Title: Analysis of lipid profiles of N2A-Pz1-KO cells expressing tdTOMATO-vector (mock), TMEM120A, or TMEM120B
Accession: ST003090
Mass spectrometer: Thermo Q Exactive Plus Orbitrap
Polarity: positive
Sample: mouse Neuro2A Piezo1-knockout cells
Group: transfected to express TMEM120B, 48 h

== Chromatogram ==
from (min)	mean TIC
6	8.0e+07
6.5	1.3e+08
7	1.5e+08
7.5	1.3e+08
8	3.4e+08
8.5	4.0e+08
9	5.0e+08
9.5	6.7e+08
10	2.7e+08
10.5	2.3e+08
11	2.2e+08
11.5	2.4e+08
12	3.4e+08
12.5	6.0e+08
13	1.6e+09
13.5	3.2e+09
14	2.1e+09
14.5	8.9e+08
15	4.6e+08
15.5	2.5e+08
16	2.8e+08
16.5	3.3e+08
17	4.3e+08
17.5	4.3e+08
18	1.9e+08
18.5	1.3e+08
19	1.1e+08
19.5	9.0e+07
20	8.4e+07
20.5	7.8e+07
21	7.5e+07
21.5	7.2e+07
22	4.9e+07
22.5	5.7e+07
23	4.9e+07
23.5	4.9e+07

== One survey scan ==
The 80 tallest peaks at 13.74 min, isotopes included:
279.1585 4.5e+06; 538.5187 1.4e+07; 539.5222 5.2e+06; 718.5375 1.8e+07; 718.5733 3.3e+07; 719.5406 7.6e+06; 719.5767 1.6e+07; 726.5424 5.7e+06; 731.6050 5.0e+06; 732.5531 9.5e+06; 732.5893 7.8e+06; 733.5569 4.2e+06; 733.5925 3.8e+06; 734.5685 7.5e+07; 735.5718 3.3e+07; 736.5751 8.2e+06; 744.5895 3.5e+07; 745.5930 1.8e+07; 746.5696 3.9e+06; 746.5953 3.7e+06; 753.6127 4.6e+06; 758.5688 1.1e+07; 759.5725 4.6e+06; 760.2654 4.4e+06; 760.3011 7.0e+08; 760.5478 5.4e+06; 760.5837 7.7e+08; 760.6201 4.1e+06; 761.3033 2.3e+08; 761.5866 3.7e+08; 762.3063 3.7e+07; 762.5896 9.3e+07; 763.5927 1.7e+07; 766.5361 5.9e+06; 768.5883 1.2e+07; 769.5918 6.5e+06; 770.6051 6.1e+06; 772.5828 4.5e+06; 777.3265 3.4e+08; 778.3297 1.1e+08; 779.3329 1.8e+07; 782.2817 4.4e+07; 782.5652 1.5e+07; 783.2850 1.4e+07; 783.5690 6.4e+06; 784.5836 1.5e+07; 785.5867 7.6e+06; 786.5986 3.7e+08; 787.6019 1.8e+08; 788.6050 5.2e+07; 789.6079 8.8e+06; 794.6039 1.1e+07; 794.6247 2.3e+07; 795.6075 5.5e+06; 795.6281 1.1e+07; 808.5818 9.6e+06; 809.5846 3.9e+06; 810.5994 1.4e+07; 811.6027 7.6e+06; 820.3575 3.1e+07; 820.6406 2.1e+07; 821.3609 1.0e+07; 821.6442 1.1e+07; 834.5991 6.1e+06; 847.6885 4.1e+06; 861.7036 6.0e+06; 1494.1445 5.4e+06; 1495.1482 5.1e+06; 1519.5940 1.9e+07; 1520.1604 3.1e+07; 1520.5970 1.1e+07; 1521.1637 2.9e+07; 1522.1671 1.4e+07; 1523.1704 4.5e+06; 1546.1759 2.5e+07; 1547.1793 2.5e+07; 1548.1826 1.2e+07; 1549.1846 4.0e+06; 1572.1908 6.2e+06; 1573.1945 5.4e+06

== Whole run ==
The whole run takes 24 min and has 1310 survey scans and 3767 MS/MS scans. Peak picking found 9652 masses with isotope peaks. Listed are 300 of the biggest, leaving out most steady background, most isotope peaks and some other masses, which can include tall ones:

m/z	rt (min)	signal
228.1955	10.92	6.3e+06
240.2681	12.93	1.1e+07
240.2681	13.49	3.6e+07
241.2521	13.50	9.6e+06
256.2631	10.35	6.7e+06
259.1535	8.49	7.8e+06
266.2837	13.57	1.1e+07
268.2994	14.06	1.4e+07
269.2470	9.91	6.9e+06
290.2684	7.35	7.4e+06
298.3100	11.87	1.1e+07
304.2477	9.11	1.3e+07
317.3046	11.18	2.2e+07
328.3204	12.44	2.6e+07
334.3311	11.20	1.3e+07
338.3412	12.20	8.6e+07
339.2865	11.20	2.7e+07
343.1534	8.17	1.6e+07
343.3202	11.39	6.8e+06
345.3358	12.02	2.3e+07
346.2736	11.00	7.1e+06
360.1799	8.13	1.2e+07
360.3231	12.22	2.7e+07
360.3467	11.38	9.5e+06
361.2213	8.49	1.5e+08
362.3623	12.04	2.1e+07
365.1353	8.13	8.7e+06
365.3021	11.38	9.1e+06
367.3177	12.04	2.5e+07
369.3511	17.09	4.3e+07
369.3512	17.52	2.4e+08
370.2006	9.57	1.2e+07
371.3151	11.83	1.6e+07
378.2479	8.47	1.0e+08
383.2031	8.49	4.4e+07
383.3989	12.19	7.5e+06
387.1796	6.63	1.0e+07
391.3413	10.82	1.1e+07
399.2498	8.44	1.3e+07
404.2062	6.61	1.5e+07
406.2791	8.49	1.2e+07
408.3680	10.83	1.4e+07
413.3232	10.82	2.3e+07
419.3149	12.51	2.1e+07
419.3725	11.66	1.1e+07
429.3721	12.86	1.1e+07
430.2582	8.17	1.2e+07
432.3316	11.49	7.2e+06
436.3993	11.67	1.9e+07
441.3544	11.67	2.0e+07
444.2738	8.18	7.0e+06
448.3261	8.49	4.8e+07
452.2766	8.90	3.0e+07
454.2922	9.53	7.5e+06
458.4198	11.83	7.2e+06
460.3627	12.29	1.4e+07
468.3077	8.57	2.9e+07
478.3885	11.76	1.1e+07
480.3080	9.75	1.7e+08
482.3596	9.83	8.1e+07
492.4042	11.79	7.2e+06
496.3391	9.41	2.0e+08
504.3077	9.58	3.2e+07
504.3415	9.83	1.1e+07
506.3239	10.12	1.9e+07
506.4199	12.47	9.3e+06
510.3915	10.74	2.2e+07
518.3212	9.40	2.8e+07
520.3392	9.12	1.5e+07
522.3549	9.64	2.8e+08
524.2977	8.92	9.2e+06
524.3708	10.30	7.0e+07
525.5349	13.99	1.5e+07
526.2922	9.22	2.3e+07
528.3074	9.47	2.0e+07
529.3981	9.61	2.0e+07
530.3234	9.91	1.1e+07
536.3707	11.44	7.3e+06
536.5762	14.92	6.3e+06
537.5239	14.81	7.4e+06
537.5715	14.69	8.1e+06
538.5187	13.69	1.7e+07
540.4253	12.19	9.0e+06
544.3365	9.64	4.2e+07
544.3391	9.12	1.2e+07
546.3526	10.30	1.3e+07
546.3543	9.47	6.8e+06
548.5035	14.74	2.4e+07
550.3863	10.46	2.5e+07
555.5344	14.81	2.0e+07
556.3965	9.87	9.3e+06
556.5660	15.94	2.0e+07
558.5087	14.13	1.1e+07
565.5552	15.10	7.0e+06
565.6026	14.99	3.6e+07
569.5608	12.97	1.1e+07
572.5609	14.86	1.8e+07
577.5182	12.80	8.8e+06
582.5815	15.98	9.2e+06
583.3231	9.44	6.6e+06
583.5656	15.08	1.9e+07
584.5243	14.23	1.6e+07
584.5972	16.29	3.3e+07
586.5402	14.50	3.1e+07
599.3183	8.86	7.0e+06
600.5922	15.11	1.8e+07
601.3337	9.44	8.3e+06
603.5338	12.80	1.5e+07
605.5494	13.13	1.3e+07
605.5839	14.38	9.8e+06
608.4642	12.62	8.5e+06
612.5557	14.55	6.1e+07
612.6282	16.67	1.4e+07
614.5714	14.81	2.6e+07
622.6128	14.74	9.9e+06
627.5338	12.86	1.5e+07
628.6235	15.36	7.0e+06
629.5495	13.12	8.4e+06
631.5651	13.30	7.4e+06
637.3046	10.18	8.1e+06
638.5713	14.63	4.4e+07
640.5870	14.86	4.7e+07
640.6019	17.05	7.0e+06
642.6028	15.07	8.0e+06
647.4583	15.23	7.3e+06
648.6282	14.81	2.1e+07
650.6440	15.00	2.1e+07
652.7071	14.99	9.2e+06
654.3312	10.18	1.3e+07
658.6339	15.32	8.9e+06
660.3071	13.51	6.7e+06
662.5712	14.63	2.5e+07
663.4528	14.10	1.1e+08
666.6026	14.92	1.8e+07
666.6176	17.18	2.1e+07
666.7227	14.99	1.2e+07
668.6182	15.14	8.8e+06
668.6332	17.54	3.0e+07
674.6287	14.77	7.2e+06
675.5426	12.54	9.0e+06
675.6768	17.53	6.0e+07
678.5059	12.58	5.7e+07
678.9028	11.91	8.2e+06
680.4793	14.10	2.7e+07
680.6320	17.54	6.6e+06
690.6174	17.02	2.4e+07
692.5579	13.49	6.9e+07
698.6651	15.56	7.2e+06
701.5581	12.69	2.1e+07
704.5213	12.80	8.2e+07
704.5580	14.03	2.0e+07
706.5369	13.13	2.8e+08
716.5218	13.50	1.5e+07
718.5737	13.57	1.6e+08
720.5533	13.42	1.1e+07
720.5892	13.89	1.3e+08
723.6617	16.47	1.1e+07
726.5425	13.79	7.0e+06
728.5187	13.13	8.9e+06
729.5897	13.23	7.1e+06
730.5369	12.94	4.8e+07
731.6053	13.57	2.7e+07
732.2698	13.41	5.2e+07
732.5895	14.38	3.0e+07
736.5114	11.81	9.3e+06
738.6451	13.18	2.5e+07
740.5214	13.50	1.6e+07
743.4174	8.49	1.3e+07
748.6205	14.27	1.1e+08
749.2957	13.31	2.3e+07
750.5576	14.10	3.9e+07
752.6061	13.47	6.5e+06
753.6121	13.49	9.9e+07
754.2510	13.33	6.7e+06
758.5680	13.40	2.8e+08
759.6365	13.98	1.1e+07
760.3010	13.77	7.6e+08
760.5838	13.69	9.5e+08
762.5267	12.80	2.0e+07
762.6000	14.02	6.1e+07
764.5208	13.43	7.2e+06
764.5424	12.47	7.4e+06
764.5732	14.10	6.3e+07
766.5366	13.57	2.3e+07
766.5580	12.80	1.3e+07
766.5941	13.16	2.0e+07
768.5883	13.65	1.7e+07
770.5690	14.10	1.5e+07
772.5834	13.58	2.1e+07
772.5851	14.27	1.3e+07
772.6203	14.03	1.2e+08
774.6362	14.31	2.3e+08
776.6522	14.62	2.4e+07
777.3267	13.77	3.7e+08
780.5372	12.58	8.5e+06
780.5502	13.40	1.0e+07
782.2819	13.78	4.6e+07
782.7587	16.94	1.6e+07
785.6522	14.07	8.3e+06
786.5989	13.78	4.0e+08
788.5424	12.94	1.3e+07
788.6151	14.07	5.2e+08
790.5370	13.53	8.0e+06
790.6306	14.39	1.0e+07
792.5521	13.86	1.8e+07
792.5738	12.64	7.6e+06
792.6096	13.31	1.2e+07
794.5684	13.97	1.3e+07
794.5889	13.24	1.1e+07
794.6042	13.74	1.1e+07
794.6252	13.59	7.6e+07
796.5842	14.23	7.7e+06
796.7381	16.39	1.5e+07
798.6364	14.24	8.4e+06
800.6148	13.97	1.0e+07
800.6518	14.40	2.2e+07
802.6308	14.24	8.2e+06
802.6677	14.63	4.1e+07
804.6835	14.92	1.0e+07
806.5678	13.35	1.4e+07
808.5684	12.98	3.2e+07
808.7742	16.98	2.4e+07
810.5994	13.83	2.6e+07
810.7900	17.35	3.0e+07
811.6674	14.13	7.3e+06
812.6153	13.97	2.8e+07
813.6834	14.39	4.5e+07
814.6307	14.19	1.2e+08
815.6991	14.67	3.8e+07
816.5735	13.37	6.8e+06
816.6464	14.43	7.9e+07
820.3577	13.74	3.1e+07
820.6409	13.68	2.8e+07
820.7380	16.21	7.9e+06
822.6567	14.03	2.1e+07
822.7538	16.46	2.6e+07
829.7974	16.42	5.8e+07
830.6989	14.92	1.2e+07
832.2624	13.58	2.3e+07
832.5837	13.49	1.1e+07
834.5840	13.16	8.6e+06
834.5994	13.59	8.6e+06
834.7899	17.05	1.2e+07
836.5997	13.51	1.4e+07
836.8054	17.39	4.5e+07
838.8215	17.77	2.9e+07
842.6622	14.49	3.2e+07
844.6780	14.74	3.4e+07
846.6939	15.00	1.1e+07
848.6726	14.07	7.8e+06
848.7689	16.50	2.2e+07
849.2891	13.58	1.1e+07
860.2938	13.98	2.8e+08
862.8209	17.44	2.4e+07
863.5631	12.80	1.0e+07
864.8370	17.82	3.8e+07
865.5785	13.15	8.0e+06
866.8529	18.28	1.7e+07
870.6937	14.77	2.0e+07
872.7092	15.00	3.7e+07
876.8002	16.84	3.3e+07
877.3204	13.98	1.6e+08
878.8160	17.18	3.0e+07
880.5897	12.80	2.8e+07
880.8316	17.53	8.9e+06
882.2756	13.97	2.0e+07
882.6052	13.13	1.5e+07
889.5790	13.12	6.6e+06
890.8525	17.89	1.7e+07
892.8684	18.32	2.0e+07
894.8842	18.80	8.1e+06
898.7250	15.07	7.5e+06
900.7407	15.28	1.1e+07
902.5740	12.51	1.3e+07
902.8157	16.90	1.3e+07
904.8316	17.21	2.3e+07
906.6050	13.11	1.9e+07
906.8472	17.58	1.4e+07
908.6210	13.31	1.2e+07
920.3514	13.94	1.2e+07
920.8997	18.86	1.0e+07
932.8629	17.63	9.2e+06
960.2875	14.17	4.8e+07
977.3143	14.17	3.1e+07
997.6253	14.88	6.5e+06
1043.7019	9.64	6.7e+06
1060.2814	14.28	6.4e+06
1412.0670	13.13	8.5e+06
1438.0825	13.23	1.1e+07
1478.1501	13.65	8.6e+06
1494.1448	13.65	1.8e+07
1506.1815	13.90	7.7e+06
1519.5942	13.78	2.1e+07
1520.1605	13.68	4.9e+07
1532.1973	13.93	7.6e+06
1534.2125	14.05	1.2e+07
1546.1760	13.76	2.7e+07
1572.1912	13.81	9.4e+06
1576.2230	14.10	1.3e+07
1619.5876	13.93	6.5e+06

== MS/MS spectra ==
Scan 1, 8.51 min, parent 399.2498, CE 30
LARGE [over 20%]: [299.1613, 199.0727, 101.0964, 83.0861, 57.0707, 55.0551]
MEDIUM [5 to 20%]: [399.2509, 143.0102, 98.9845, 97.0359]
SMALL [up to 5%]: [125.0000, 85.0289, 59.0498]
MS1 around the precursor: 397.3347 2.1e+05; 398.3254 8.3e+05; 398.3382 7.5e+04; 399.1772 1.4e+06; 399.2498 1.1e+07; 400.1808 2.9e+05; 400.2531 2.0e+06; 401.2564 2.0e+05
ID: Tri(butoxyethyl)phosphate, CCCCOCCOP(=O)(OCCOCCCC)OCCOCCCC; C18H39O7P, [M+H]+. No standard was run. Confidence 0.97.
Peak formulas, by exact mass:
  55.0551 C4H7+
  57.0707 C4H9+ (piece *CCCC)
  59.0498 C3H7O+
  83.0861 C6H11+
  85.0289 C4H5O2+
  98.9845 H4O4P+
  101.0964 C6H13O+ (piece *CCOCCCC)
  125.0000 C2H6O4P+
  143.0102 C2H8O5P+
  199.0727 C6H16O5P+
  399.2509 C18H40O7P+ precursor
Structure candidates for C18H39O7P [M+H]+, most likely first:
  97% Tri(butoxyethyl)phosphate, CCCCOCCOP(=O)(OCCOCCCC)OCCOCCCC
  3% not listed

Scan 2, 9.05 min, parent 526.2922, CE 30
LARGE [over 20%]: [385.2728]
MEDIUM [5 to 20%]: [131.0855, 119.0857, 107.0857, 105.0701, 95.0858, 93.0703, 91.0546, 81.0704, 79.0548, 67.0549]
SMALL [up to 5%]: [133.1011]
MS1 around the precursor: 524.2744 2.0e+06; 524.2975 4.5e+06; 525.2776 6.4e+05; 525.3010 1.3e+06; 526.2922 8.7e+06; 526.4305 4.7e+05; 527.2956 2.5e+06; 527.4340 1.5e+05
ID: LPE 22:6, C27H44NO7P, [M+H]+; lysophosphatidylethanolamine by its class-specific fragments.
Peak formulas, by exact mass:
  67.0549 C5H7+
  79.0548 C6H7+
  81.0704 C6H9+
  91.0546 C7H7+
  93.0703 C7H9+
  95.0858 C7H11+
  105.0701 C8H9+
  107.0857 C8H11+
  119.0857 C9H11+
  131.0855 C10H11+
  133.1011 C10H13+

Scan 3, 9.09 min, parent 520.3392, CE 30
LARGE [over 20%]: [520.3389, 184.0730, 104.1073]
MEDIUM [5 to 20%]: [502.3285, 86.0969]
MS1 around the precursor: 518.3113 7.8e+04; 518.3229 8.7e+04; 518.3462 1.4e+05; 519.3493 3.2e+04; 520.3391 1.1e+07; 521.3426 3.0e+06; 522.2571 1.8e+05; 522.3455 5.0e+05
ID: LPC 18:2, C26H50NO7P, [M+H]+; lysophosphatidylcholine by its class-specific fragments.
Peak formulas, by exact mass:
  86.0969 C5H12N+
  104.1073 C5H14NO+
  184.0730 C5H15NO4P+
  520.3389 C26H51NO7P+ precursor

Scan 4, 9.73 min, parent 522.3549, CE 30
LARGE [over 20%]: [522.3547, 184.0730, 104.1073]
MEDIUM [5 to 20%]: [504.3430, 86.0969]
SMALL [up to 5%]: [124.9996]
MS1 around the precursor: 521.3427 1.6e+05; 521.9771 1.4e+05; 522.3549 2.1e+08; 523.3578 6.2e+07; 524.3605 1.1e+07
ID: [M+H]+ of LPC 18:1, C26H52NO7P (rule-based lipid annotation). The chain is known only by its carbons and double bonds.
Peak formulas, by exact mass:
  86.0969 C5H12N+
  104.1073 C5H14NO+
  124.9996 C2H6O4P+
  184.0730 C5H15NO4P+
  522.3547 C26H53NO7P+ precursor

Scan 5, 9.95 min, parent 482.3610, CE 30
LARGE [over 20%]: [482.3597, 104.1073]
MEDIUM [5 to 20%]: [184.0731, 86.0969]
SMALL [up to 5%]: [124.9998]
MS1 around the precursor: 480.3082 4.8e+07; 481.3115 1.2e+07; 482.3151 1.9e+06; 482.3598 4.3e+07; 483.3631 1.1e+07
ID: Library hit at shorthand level: LPC O-16:0 | C24H52NO6P | [M+H]+.
Peak formulas, by exact mass:
  86.0969 C5H12N+
  104.1073 C5H14NO+
  124.9998 C2H6O4P+
  184.0731 C5H15NO4P+
  482.3597 C24H53NO6P+ precursor

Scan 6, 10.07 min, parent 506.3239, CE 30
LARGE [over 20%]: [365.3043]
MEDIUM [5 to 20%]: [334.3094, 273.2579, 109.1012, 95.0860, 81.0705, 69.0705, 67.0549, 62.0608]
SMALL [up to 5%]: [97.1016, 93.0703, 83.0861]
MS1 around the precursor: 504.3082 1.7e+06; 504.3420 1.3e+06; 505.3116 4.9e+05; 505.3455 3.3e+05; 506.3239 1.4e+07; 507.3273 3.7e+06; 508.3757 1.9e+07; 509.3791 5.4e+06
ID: Lipid: LPE 20:2 (C25H48NO7P, [M+H]+).
Peak formulas, by exact mass:
  62.0608 C2H8NO+
  67.0549 C5H7+
  69.0705 C5H9+
  81.0705 C6H9+
  83.0861 C6H11+
  93.0703 C7H9+
  95.0860 C7H11+
  97.1016 C7H13+
  109.1012 C8H13+
  273.2579 C20H33+

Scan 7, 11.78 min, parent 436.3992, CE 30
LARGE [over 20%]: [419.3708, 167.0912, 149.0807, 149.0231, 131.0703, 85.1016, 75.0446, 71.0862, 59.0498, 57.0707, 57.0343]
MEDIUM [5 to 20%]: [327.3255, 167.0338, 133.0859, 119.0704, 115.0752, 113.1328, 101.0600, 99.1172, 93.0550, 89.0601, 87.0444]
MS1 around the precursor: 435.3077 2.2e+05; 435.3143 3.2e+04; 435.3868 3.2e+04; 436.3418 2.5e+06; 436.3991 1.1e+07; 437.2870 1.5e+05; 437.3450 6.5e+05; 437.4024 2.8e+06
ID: Tentatively 3-(2-hydroxy-3-octadecoxypropoxy)propane-1,2-diol, CCCCCCCCCCCCCCCCCCOCC(O)COCC(O)CO or a related isomer (C24H50O5, [M+NH4]+). Confidence 0.52.
Peak formulas, by exact mass:
  57.0343 C3H5O+
  57.0707 C4H9+
  59.0498 C3H7O+
  71.0862 C5H11+
  75.0446 C3H7O2+
  85.1016 C6H13+
  87.0444 C4H7O2+
  93.0550 C3H9O3+
  99.1172 C7H15+
  101.0600 C5H9O2+
  113.1328 C8H17+
  115.0752 C6H11O2+
  119.0704 C5H11O3+
  131.0703 C6H11O3+
  149.0807 C6H13O4+
  167.0912 C6H15O5+
Structure candidates for C24H50O5 [M+NH4]+, most likely first:
  26% 3-(2-hydroxy-3-octadecoxypropoxy)propane-1,2-diol, CCCCCCCCCCCCCCCCCCOCC(O)COCC(O)CO
  17% CC(C)CCCCCCCCCCCCCCCOCC(O)COCC(O)CO
  12% CCCCCCC(C)CCCCCCCCCCOCC(O)COCC(O)CO
  45% not listed

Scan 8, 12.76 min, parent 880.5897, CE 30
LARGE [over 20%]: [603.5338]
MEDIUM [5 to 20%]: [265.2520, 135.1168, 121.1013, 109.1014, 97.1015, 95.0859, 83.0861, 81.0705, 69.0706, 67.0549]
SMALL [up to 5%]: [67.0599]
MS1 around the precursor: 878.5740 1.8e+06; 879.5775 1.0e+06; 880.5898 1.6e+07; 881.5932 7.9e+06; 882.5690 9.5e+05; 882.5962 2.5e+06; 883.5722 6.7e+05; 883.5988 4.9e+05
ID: Fragments are those of a phosphatidylinositol. Mass fits PI 36:2, C45H83O13P, as [M+NH4]+.
Peak formulas, by exact mass:
  67.0549 C5H7+
  69.0706 C5H9+
  81.0705 C6H9+
  83.0861 C6H11+
  95.0859 C7H11+
  97.1015 C7H13+
  109.1014 C8H13+
  121.1013 C9H13+
  135.1168 C10H15+

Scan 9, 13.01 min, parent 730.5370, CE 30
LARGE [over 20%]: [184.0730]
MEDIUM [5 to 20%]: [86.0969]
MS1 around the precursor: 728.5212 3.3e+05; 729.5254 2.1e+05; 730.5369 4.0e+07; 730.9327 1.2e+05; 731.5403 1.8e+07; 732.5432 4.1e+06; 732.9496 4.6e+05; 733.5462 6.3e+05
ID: Fragments are those of a phosphatidylcholine. Mass fits PC 32:2, C40H76NO8P, as [M+H]+. Only the total of carbons and double bonds is known.
Peak formulas, by exact mass:
  86.0969 C5H12N+
  184.0730 C5H15NO4P+

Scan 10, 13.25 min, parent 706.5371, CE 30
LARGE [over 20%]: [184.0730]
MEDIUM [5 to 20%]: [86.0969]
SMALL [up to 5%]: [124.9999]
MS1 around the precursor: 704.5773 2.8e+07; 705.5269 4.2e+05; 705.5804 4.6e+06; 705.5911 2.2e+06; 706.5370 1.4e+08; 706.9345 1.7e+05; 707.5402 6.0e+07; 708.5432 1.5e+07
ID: [M+H]+ of PC 30:0, C38H76NO8P (rule-based lipid annotation). Only the total of carbons and double bonds is known.
Peak formulas, by exact mass:
  86.0969 C5H12N+
  124.9999 C2H6O4P+
  184.0730 C5H15NO4P+

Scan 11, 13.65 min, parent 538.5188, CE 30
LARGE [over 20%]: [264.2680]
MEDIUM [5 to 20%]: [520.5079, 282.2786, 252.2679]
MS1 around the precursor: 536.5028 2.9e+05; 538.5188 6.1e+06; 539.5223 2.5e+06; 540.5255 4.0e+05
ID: Cer 18:1;O2/16:0, C34H67NO3, [M+H]+; ceramide by its class-specific fragments.

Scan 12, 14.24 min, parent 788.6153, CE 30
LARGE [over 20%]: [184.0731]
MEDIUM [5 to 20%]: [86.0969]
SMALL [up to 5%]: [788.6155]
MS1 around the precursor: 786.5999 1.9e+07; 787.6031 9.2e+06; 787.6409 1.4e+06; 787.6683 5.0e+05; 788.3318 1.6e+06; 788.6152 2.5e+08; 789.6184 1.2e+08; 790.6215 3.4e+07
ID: Level 3: PC 36:1 | C44H86NO8P | [M+H]+. Sum composition; the individual chains are not resolved.
Peak formulas, by exact mass:
  86.0969 C5H12N+
  184.0731 C5H15NO4P+
  788.6155 C44H87NO8P+ precursor

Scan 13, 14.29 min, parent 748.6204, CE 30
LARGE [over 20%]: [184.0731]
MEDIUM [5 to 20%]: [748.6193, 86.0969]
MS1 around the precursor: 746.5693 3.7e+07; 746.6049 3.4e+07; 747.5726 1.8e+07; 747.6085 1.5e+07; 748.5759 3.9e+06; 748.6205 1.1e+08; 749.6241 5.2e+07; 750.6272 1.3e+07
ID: Level 3: PC O-34:0 | C42H86NO7P | [M+H]+. Sum composition; the individual chains are not resolved.
Peak formulas, by exact mass:
  86.0969 C5H12N+
  184.0731 C5H15NO4P+
  748.6193 C42H87NO7P+ precursor

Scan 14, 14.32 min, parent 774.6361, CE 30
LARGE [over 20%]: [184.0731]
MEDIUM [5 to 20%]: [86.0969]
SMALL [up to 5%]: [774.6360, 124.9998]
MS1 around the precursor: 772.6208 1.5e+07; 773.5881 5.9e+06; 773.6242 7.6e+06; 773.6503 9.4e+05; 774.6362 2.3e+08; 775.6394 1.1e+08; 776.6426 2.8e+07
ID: ether phosphatidylcholine; PC O-36:1; C44H88NO7P; [M+H]+.
Peak formulas, by exact mass:
  86.0969 C5H12N+
  124.9998 C2H6O4P+
  184.0731 C5H15NO4P+
  774.6360 C44H89NO7P+ precursor

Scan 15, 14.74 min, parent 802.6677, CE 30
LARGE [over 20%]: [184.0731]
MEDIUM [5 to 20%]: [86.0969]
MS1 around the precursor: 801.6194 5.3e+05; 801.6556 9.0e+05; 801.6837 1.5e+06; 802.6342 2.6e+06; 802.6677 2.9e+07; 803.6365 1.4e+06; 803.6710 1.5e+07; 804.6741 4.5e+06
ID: Level 3: PC O-38:1 | C46H92NO7P | [M+H]+.
Peak formulas, by exact mass:
  86.0969 C5H12N+
  184.0731 C5H15NO4P+

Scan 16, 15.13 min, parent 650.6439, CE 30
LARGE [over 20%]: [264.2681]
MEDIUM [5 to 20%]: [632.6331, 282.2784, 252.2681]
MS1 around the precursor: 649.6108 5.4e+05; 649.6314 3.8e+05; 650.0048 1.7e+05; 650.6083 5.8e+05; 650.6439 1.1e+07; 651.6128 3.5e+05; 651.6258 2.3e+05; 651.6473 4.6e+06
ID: Lipid: Cer 18:1;O2/24:0 (C42H83NO3, [M+H]+). Double-bond positions are not determined.

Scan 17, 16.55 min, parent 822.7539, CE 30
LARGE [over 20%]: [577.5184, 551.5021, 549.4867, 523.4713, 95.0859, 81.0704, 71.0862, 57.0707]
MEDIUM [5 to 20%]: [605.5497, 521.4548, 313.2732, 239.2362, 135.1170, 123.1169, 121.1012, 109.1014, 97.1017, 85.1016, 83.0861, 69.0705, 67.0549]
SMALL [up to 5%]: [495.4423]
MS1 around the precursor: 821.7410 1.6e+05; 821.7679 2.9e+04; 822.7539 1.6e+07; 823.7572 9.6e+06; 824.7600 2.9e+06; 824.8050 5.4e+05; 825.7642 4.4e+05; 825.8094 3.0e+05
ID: [M+NH4]+ of TG 48:1, C51H96O6 (rule-based lipid annotation).
Peak formulas, by exact mass:
  57.0707 C4H9+
  67.0549 C5H7+
  69.0705 C5H9+
  71.0862 C5H11+
  81.0704 C6H9+
  83.0861 C6H11+
  85.1016 C6H13+
  95.0859 C7H11+
  97.1017 C7H13+
  109.1014 C8H13+
  121.1012 C9H13+
  123.1169 C9H15+
  135.1170 C10H15+
  495.4423 C31H59O4+

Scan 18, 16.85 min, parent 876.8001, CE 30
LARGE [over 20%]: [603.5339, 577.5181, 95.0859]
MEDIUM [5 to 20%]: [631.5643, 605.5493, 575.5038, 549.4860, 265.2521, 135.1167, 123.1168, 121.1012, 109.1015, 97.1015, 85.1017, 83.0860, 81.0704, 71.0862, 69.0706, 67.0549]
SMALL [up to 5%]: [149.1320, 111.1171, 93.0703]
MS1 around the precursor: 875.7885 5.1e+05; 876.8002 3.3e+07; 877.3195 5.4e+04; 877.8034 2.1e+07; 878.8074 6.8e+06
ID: triacylglycerol; TG 52:2; C55H102O6; [M+NH4]+.
Peak formulas, by exact mass:
  67.0549 C5H7+
  69.0706 C5H9+
  71.0862 C5H11+
  81.0704 C6H9+
  83.0860 C6H11+
  85.1017 C6H13+
  93.0703 C7H9+
  95.0859 C7H11+
  97.1015 C7H13+
  109.1015 C8H13+
  111.1171 C8H15+
  121.1012 C9H13+
  123.1168 C9H15+
  135.1167 C10H15+
  149.1320 C11H17+
  575.5038 C37H67O4+

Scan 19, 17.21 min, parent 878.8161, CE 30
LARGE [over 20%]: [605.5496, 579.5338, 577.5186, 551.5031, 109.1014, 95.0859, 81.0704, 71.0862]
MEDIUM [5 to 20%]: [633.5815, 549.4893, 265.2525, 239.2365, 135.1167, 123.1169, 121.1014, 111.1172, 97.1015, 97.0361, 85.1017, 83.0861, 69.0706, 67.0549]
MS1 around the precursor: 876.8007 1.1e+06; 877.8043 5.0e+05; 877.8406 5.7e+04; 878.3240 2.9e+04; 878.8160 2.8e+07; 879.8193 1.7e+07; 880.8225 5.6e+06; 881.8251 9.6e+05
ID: Lipid: TG 52:1 (C55H104O6, [M+NH4]+). Sum composition; the individual chains are not resolved.
Peak formulas, by exact mass:
  67.0549 C5H7+
  69.0706 C5H9+
  71.0862 C5H11+
  81.0704 C6H9+
  83.0861 C6H11+
  85.1017 C6H13+
  95.0859 C7H11+
  97.1015 C7H13+
  109.1014 C8H13+
  111.1172 C8H15+
  121.1014 C9H13+
  123.1169 C9H15+
  135.1167 C10H15+
  265.2525 C18H33O+
  549.4893 C35H65O4+
  633.5815 C41H77O4+

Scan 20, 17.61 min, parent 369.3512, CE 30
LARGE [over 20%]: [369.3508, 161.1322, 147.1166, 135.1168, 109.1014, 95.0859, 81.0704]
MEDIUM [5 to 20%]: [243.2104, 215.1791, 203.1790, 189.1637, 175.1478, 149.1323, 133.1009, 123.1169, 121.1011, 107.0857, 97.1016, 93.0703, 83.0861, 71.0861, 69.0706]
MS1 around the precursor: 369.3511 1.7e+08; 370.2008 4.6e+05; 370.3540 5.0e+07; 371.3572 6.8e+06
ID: Tentatively 5-beta-cholestan-3-beta,6-beta-diol, CC(C)CCCC(C)C1CCC2C3CC(O)C4CC(O)CCC4(C)C3CCC12C or a related isomer (C27H48O2, [M+H-2H2O]+). Confidence 0.68.
Peak formulas, by exact mass:
  69.0706 C5H9+
  71.0861 C5H11+
  81.0704 C6H9+
  83.0861 C6H11+
  93.0703 C7H9+
  95.0859 C7H11+
  97.1016 C7H13+
  107.0857 C8H11+
  109.1014 C8H13+
  121.1011 C9H13+
  123.1169 C9H15+
  133.1009 C10H13+
  135.1168 C10H15+
  147.1166 C11H15+
  149.1323 C11H17+
  161.1322 C12H17+
  175.1478 C13H19+
  189.1637 C14H21+
  203.1790 C15H23+
  215.1791 C16H23+
  243.2104 C18H27+
  369.3508 C27H45+ precursor

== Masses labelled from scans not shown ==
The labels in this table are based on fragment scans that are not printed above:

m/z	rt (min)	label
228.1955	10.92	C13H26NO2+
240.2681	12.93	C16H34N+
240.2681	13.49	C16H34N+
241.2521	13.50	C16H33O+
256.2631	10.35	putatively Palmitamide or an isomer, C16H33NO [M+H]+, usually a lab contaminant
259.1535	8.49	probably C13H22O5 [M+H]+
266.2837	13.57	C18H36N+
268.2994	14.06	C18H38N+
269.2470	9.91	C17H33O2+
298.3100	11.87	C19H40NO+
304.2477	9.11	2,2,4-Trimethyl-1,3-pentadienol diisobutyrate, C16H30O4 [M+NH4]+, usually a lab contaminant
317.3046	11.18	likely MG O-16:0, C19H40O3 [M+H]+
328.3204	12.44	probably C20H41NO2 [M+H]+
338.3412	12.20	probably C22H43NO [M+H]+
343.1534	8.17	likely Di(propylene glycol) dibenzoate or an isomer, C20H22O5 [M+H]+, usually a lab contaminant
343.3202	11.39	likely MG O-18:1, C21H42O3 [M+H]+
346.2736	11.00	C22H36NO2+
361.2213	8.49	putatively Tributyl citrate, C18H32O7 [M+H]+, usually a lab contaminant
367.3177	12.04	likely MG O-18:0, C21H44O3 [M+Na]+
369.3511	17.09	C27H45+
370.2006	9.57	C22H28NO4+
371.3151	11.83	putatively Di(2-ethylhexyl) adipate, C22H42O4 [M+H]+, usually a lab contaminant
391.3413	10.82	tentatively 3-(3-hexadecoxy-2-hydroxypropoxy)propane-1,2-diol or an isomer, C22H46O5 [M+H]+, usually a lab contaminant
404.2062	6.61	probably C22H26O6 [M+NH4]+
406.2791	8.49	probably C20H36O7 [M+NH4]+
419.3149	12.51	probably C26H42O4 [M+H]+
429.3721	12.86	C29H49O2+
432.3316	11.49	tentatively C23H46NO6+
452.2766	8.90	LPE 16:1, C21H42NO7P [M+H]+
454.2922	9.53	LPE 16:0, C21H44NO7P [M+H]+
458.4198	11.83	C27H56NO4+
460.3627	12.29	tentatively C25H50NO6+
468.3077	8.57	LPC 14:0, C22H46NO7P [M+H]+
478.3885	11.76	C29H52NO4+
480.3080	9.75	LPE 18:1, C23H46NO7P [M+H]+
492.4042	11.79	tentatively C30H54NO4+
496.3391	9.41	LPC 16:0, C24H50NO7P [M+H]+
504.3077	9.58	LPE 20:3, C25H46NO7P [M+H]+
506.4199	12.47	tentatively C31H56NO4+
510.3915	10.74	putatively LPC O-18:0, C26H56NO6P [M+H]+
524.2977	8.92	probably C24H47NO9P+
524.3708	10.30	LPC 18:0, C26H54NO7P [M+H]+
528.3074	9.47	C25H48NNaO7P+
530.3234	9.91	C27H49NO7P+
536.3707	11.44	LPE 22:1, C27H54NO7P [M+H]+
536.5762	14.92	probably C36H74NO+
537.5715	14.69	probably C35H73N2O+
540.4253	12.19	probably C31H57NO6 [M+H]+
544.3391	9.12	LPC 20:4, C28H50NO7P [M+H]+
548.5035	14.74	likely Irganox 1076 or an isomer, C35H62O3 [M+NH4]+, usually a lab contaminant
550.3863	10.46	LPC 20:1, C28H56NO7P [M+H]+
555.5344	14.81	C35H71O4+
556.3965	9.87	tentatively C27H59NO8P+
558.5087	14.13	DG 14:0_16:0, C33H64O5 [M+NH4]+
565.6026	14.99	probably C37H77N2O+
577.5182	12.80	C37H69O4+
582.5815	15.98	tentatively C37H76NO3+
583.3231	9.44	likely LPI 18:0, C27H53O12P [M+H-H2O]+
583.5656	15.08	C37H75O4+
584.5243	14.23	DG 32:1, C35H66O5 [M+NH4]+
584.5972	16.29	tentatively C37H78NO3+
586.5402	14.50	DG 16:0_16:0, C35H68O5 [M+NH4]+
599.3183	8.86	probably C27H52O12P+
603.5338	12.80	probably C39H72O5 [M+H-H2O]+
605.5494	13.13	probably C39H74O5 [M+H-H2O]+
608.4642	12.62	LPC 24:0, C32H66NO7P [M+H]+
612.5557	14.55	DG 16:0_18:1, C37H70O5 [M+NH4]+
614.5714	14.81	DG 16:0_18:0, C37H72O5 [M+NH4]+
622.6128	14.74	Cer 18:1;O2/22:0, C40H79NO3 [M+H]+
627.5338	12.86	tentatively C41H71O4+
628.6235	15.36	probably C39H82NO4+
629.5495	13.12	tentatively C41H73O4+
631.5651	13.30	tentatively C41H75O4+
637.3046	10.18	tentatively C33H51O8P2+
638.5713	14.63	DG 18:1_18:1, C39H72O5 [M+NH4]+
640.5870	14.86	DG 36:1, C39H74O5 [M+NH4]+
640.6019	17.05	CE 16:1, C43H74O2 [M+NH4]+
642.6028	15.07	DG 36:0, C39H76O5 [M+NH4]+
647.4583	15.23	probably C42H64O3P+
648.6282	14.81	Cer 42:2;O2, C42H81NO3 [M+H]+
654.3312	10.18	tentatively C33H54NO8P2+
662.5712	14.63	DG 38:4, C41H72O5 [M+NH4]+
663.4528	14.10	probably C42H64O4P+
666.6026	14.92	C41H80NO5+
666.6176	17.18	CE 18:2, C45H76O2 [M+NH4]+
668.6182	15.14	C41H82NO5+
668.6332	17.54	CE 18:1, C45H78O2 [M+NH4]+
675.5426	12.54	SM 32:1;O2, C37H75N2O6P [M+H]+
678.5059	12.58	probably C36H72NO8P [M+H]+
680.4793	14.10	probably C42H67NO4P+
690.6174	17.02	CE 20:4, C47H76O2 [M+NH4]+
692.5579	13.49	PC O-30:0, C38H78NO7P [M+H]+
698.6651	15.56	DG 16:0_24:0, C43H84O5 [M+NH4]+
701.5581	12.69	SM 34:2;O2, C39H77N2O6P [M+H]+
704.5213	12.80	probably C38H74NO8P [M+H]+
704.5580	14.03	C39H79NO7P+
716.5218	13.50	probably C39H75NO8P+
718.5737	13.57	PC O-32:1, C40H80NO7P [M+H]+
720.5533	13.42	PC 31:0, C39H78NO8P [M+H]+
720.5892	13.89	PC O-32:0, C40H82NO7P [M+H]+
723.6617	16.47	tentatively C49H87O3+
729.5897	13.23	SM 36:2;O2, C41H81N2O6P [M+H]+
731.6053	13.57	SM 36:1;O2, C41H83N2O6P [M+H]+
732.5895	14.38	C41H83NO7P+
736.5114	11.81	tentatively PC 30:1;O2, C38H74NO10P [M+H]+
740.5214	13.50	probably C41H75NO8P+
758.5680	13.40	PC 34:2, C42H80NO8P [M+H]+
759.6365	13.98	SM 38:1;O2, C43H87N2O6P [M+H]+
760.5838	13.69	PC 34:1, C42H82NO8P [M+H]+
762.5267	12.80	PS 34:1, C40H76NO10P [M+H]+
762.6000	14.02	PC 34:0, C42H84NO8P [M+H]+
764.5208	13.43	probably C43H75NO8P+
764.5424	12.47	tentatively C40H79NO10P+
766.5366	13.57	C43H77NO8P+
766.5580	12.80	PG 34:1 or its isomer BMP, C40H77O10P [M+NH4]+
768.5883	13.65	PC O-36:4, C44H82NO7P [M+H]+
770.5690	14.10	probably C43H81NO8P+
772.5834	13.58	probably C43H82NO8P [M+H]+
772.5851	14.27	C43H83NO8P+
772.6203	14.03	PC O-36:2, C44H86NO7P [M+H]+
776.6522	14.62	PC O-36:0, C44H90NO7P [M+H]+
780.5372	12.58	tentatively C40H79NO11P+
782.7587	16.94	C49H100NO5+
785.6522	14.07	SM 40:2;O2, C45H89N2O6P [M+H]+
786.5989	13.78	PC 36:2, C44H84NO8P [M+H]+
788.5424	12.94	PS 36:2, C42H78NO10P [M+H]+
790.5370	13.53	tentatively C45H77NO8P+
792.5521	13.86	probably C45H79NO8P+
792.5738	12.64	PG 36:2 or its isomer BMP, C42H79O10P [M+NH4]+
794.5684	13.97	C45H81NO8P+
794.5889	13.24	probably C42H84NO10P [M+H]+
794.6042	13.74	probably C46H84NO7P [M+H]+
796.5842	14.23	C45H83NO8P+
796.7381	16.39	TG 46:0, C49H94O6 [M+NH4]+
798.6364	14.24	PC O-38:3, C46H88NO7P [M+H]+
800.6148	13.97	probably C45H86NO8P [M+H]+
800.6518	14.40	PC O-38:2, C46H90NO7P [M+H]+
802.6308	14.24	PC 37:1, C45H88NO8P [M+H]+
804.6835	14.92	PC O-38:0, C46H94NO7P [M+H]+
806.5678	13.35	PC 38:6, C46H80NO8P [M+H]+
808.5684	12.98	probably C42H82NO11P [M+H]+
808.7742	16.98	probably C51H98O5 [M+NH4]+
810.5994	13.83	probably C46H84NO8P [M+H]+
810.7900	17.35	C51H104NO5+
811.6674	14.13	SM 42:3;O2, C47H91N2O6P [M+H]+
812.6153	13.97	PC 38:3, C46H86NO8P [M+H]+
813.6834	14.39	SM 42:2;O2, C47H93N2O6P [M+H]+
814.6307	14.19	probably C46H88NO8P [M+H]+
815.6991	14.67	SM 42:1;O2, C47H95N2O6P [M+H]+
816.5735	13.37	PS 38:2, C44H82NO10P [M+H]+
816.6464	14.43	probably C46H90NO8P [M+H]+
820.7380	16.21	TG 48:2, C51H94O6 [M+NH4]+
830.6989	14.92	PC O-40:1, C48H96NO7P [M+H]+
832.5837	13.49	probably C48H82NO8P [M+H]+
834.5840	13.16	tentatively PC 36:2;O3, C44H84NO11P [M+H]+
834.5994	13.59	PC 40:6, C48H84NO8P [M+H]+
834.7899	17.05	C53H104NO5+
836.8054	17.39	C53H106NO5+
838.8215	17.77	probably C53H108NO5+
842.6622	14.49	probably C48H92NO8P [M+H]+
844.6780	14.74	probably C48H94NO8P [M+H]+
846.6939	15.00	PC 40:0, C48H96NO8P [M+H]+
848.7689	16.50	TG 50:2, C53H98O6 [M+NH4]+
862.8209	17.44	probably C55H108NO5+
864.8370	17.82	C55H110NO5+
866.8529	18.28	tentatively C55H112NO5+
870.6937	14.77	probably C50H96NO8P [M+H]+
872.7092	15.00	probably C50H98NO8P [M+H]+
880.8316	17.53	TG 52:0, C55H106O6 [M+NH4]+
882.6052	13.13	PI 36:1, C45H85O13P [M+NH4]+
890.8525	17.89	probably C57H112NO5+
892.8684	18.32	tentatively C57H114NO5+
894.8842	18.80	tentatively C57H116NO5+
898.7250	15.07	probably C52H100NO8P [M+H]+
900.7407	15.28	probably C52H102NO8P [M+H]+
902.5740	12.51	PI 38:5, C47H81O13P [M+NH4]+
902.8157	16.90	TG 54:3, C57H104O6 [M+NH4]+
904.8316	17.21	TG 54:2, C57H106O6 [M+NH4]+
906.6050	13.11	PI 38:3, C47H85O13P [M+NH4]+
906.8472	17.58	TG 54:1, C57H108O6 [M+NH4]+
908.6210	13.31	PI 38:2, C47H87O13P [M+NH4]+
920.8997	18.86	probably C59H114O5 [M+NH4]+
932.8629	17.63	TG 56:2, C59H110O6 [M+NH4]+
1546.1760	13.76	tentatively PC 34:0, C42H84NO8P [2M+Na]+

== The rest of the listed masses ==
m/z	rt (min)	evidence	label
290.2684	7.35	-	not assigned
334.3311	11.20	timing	probably [M+NH4]+ of the molecule that gives 317.3046 (likely MG O-16:0)
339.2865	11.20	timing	probably [M+Na]+ of the molecule that gives 317.3046 (likely MG O-16:0)
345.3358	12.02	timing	probably [M+H]+ of the molecule that gives 367.3177 (likely MG O-18:0)
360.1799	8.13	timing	probably [M+NH4]+ of the molecule that gives 343.1534 (likely Di(propylene glycol) dibenzoate or an isomer), usually a lab contaminant
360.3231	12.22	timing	probably [M+Na]+ of the molecule that gives 338.3412 (C22H43NO)
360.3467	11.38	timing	probably [M+NH4]+ of the molecule that gives 343.3202 (likely MG O-18:1)
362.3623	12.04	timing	probably [M+NH4]+ of the molecule that gives 367.3177 (likely MG O-18:0)
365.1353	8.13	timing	probably [M+Na]+ of the molecule that gives 343.1534 (likely Di(propylene glycol) dibenzoate or an isomer), usually a lab contaminant
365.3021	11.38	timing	probably [M+Na]+ of the molecule that gives 343.3202 (likely MG O-18:1)
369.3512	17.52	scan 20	tentatively 5-beta-cholestan-3-beta,6-beta-diol or an isomer, C27H48O2 [M+H-2H2O]+
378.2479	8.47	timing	probably [M+NH4]+ of the molecule that gives 361.2213 (putatively Tributyl citrate), usually a lab contaminant
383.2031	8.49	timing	probably [M+Na]+ of the molecule that gives 361.2213 (putatively Tributyl citrate), usually a lab contaminant
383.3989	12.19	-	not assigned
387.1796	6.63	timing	probably [M+H]+ of the molecule that gives 404.2062 (C22H26O6)
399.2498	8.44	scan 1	Tri(butoxyethyl)phosphate, C18H39O7P [M+H]+, usually a lab contaminant
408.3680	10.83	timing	probably [M+NH4]+ of the molecule that gives 391.3413 (C22H46O5), usually a lab contaminant
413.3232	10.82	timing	probably [M+Na]+ of the molecule that gives 391.3413 (C22H46O5), usually a lab contaminant
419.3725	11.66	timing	probably [M+H]+ of the molecule that gives 436.3993 (C24H50O5), usually a lab contaminant
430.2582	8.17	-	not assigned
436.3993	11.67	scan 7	tentatively 3-(2-hydroxy-3-octadecoxypropoxy)propane-1,2-diol or an isomer, C24H50O5 [M+NH4]+, usually a lab contaminant
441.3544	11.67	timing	probably [M+Na]+ of the molecule that gives 436.3993 (C24H50O5), usually a lab contaminant
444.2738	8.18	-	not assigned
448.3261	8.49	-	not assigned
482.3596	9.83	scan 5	putatively LPC O-16:0, C24H52NO6P [M+H]+
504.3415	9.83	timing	probably [M+Na]+ of the molecule that gives 482.3596 (putatively LPC O-16:0)
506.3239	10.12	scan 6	LPE 20:2, C25H48NO7P [M+H]+
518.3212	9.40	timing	probably [M+Na]+ of the molecule that gives 496.3391 (LPC 16:0)
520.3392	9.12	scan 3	LPC 18:2, C26H50NO7P [M+H]+
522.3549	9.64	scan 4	LPC 18:1, C26H52NO7P [M+H]+
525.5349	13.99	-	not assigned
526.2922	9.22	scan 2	LPE 22:6, C27H44NO7P [M+H]+
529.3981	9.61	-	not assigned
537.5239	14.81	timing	probably [M+H-H2O]+ of the molecule that gives 555.5344 (C35H70O4)
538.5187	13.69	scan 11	Cer 18:1;O2/16:0, C34H67NO3 [M+H]+
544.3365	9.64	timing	probably [M+Na]+ of the molecule that gives 522.3549 (LPC 18:1)
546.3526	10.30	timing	probably [M+Na]+ of the molecule that gives 524.3708 (LPC 18:0)
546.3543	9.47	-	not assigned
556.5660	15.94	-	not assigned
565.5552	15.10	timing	probably [M+H-H2O]+ of the molecule that gives 583.5656 (C37H74O4)
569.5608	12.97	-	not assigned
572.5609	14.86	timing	probably [M+NH4]+ of the molecule that gives 555.5344 (C35H70O4)
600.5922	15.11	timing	probably [M+NH4]+ of the molecule that gives 583.5656 (C37H74O4)
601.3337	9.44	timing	probably [M+H]+ of the molecule that gives 583.3231 (likely LPI 18:0)
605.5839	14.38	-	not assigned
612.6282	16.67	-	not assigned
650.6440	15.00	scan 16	Cer 18:1;O2/24:0, C42H83NO3 [M+H]+
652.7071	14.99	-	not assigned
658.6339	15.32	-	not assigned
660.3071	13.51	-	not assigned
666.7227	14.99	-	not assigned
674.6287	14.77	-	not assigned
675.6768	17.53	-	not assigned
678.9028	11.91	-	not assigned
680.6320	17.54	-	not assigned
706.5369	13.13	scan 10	PC 30:0, C38H76NO8P [M+H]+
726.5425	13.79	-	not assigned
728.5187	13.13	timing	probably [M+Na]+ of the molecule that gives 706.5369 (PC 30:0)
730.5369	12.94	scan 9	PC 32:2, C40H76NO8P [M+H]+
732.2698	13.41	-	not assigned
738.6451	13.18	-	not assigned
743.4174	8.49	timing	probably [2M+Na]+ of the molecule that gives 361.2213 (putatively Tributyl citrate), usually a lab contaminant
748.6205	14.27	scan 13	PC O-34:0, C42H86NO7P [M+H]+
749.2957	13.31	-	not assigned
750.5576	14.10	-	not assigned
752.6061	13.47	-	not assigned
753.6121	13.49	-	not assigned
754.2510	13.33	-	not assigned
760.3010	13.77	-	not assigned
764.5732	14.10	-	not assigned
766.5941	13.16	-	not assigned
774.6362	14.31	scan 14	PC O-36:1, C44H88NO7P [M+H]+
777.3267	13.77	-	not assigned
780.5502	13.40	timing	probably [M+Na]+ of the molecule that gives 758.5680 (PC 34:2)
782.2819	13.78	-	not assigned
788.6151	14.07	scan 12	PC 36:1, C44H86NO8P [M+H]+
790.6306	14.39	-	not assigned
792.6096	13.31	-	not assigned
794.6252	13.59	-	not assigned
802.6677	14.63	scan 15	PC O-38:1, C46H92NO7P [M+H]+
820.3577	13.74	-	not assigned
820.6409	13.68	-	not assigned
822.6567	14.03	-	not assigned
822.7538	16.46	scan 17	TG 48:1, C51H96O6 [M+NH4]+
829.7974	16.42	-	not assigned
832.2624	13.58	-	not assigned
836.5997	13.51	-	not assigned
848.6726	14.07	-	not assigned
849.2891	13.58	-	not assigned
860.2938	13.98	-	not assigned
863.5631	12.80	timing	probably [M+H]+ of the molecule that gives 880.5897 (PI 36:2)
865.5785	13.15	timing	probably [M+H]+ of the molecule that gives 882.6052 (PI 36:1)
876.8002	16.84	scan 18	TG 52:2, C55H102O6 [M+NH4]+
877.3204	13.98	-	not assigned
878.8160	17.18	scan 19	TG 52:1, C55H104O6 [M+NH4]+
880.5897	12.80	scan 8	PI 36:2, C45H83O13P [M+NH4]+
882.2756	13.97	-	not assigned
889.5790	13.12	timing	probably [M+H]+ of the molecule that gives 906.6050 (PI 38:3)
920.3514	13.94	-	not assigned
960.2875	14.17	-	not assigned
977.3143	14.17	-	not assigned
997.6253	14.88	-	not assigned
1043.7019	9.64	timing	probably [2M+H]+ of the molecule that gives 522.3549 (LPC 18:1)
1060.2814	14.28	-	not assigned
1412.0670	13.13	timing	probably [2M+H]+ of the molecule that gives 706.5369 (PC 30:0)
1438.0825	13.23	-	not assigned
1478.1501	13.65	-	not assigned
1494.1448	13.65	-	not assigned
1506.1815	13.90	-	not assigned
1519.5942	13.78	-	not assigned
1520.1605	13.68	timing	probably [2M+H]+ of the molecule that gives 760.5838 (PC 34:1)
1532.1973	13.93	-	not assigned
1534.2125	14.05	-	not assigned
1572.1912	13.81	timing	probably [2M+H]+ of the molecule that gives 786.5989 (PC 36:2)
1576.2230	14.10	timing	probably [2M+H]+ of the molecule that gives 788.6151 (PC 36:1)
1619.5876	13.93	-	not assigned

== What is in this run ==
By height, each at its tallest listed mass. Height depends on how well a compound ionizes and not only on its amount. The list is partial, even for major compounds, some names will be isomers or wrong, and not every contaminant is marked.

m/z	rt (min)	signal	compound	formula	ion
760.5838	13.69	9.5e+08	PC 34:1	C42H82NO8P	[M+H]+
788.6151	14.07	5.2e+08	PC 36:1	C44H86NO8P	[M+H]+
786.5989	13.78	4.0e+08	PC 36:2	C44H84NO8P	[M+H]+
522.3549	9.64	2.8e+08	LPC 18:1	C26H52NO7P	[M+H]+
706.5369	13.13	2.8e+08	PC 30:0	C38H76NO8P	[M+H]+
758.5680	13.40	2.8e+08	PC 34:2	C42H80NO8P	[M+H]+
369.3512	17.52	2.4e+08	tentatively 5-beta-cholestan-3-beta,6-beta-diol or an isomer	C27H48O2	[M+H-2H2O]+
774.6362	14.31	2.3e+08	PC O-36:1	C44H88NO7P	[M+H]+
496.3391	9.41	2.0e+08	LPC 16:0	C24H50NO7P	[M+H]+
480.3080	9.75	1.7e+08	LPE 18:1	C23H46NO7P	[M+H]+
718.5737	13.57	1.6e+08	PC O-32:1	C40H80NO7P	[M+H]+
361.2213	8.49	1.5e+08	putatively Tributyl citrate, usually a lab contaminant	C18H32O7	[M+H]+
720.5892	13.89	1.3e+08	PC O-32:0	C40H82NO7P	[M+H]+
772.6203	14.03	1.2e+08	PC O-36:2	C44H86NO7P	[M+H]+
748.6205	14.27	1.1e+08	PC O-34:0	C42H86NO7P	[M+H]+
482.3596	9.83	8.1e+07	putatively LPC O-16:0	C24H52NO6P	[M+H]+
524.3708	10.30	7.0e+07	LPC 18:0	C26H54NO7P	[M+H]+
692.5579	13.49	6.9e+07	PC O-30:0	C38H78NO7P	[M+H]+
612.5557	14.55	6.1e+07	DG 16:0_18:1	C37H70O5	[M+NH4]+
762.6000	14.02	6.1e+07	PC 34:0	C42H84NO8P	[M+H]+
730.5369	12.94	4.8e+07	PC 32:2	C40H76NO8P	[M+H]+
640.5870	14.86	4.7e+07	DG 36:1	C39H74O5	[M+NH4]+
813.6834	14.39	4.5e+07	SM 42:2;O2	C47H93N2O6P	[M+H]+
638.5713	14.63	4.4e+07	DG 18:1_18:1	C39H72O5	[M+NH4]+
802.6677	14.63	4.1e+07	PC O-38:1	C46H92NO7P	[M+H]+
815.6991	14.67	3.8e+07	SM 42:1;O2	C47H95N2O6P	[M+H]+
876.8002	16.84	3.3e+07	TG 52:2	C55H102O6	[M+NH4]+
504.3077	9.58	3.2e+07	LPE 20:3	C25H46NO7P	[M+H]+
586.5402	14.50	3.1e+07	DG 16:0_16:0	C35H68O5	[M+NH4]+
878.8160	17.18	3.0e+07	TG 52:1	C55H104O6	[M+NH4]+
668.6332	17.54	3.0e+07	CE 18:1	C45H78O2	[M+NH4]+
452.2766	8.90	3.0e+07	LPE 16:1	C21H42NO7P	[M+H]+
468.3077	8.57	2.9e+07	LPC 14:0	C22H46NO7P	[M+H]+
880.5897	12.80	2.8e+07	PI 36:2	C45H83O13P	[M+NH4]+
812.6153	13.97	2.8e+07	PC 38:3	C46H86NO8P	[M+H]+
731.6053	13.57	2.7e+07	SM 36:1;O2	C41H83N2O6P	[M+H]+
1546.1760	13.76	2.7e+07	tentatively PC 34:0	C42H84NO8P	[2M+Na]+
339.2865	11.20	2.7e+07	likely MG O-16:0	C19H40O3	probably [M+Na]+
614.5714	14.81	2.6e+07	DG 16:0_18:0	C37H72O5	[M+NH4]+
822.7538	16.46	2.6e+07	TG 48:1	C51H96O6	[M+NH4]+
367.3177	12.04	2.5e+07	likely MG O-18:0	C21H44O3	[M+Na]+
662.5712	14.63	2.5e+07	DG 38:4	C41H72O5	[M+NH4]+
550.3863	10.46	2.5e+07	LPC 20:1	C28H56NO7P	[M+H]+
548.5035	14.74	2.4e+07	likely Irganox 1076 or an isomer, usually a lab contaminant	C35H62O3	[M+NH4]+
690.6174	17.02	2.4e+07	CE 20:4	C47H76O2	[M+NH4]+
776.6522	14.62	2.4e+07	PC O-36:0	C44H90NO7P	[M+H]+
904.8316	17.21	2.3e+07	TG 54:2	C57H106O6	[M+NH4]+
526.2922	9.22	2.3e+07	LPE 22:6	C27H44NO7P	[M+H]+
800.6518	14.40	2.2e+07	PC O-38:2	C46H90NO7P	[M+H]+
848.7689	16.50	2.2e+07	TG 50:2	C53H98O6	[M+NH4]+
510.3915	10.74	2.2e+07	putatively LPC O-18:0	C26H56NO6P	[M+H]+
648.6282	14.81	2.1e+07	Cer 42:2;O2	C42H81NO3	[M+H]+
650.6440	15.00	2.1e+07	Cer 18:1;O2/24:0	C42H83NO3	[M+H]+
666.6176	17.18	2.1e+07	CE 18:2	C45H76O2	[M+NH4]+
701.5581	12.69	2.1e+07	SM 34:2;O2	C39H77N2O6P	[M+H]+
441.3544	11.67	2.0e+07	tentatively 3-(2-hydroxy-3-octadecoxypropoxy)propane-1,2-diol or an isomer, usually a lab contaminant	C24H50O5	probably [M+Na]+
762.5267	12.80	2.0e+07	PS 34:1	C40H76NO10P	[M+H]+
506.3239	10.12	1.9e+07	LPE 20:2	C25H48NO7P	[M+H]+
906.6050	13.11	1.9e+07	PI 38:3	C47H85O13P	[M+NH4]+
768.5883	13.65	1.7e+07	PC O-36:4	C44H82NO7P	[M+H]+
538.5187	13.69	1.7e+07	Cer 18:1;O2/16:0	C34H67NO3	[M+H]+
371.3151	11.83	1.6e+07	putatively Di(2-ethylhexyl) adipate, usually a lab contaminant	C22H42O4	[M+H]+
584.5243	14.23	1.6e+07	DG 32:1	C35H66O5	[M+NH4]+
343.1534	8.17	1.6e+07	likely Di(propylene glycol) dibenzoate or an isomer, usually a lab contaminant	C20H22O5	[M+H]+
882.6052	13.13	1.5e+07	PI 36:1	C45H85O13P	[M+NH4]+
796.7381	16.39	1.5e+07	TG 46:0	C49H94O6	[M+NH4]+
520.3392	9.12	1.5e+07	LPC 18:2	C26H50NO7P	[M+H]+
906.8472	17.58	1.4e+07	TG 54:1	C57H108O6	[M+NH4]+
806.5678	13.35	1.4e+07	PC 38:6	C46H80NO8P	[M+H]+
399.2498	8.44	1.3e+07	Tri(butoxyethyl)phosphate, usually a lab contaminant	C18H39O7P	[M+H]+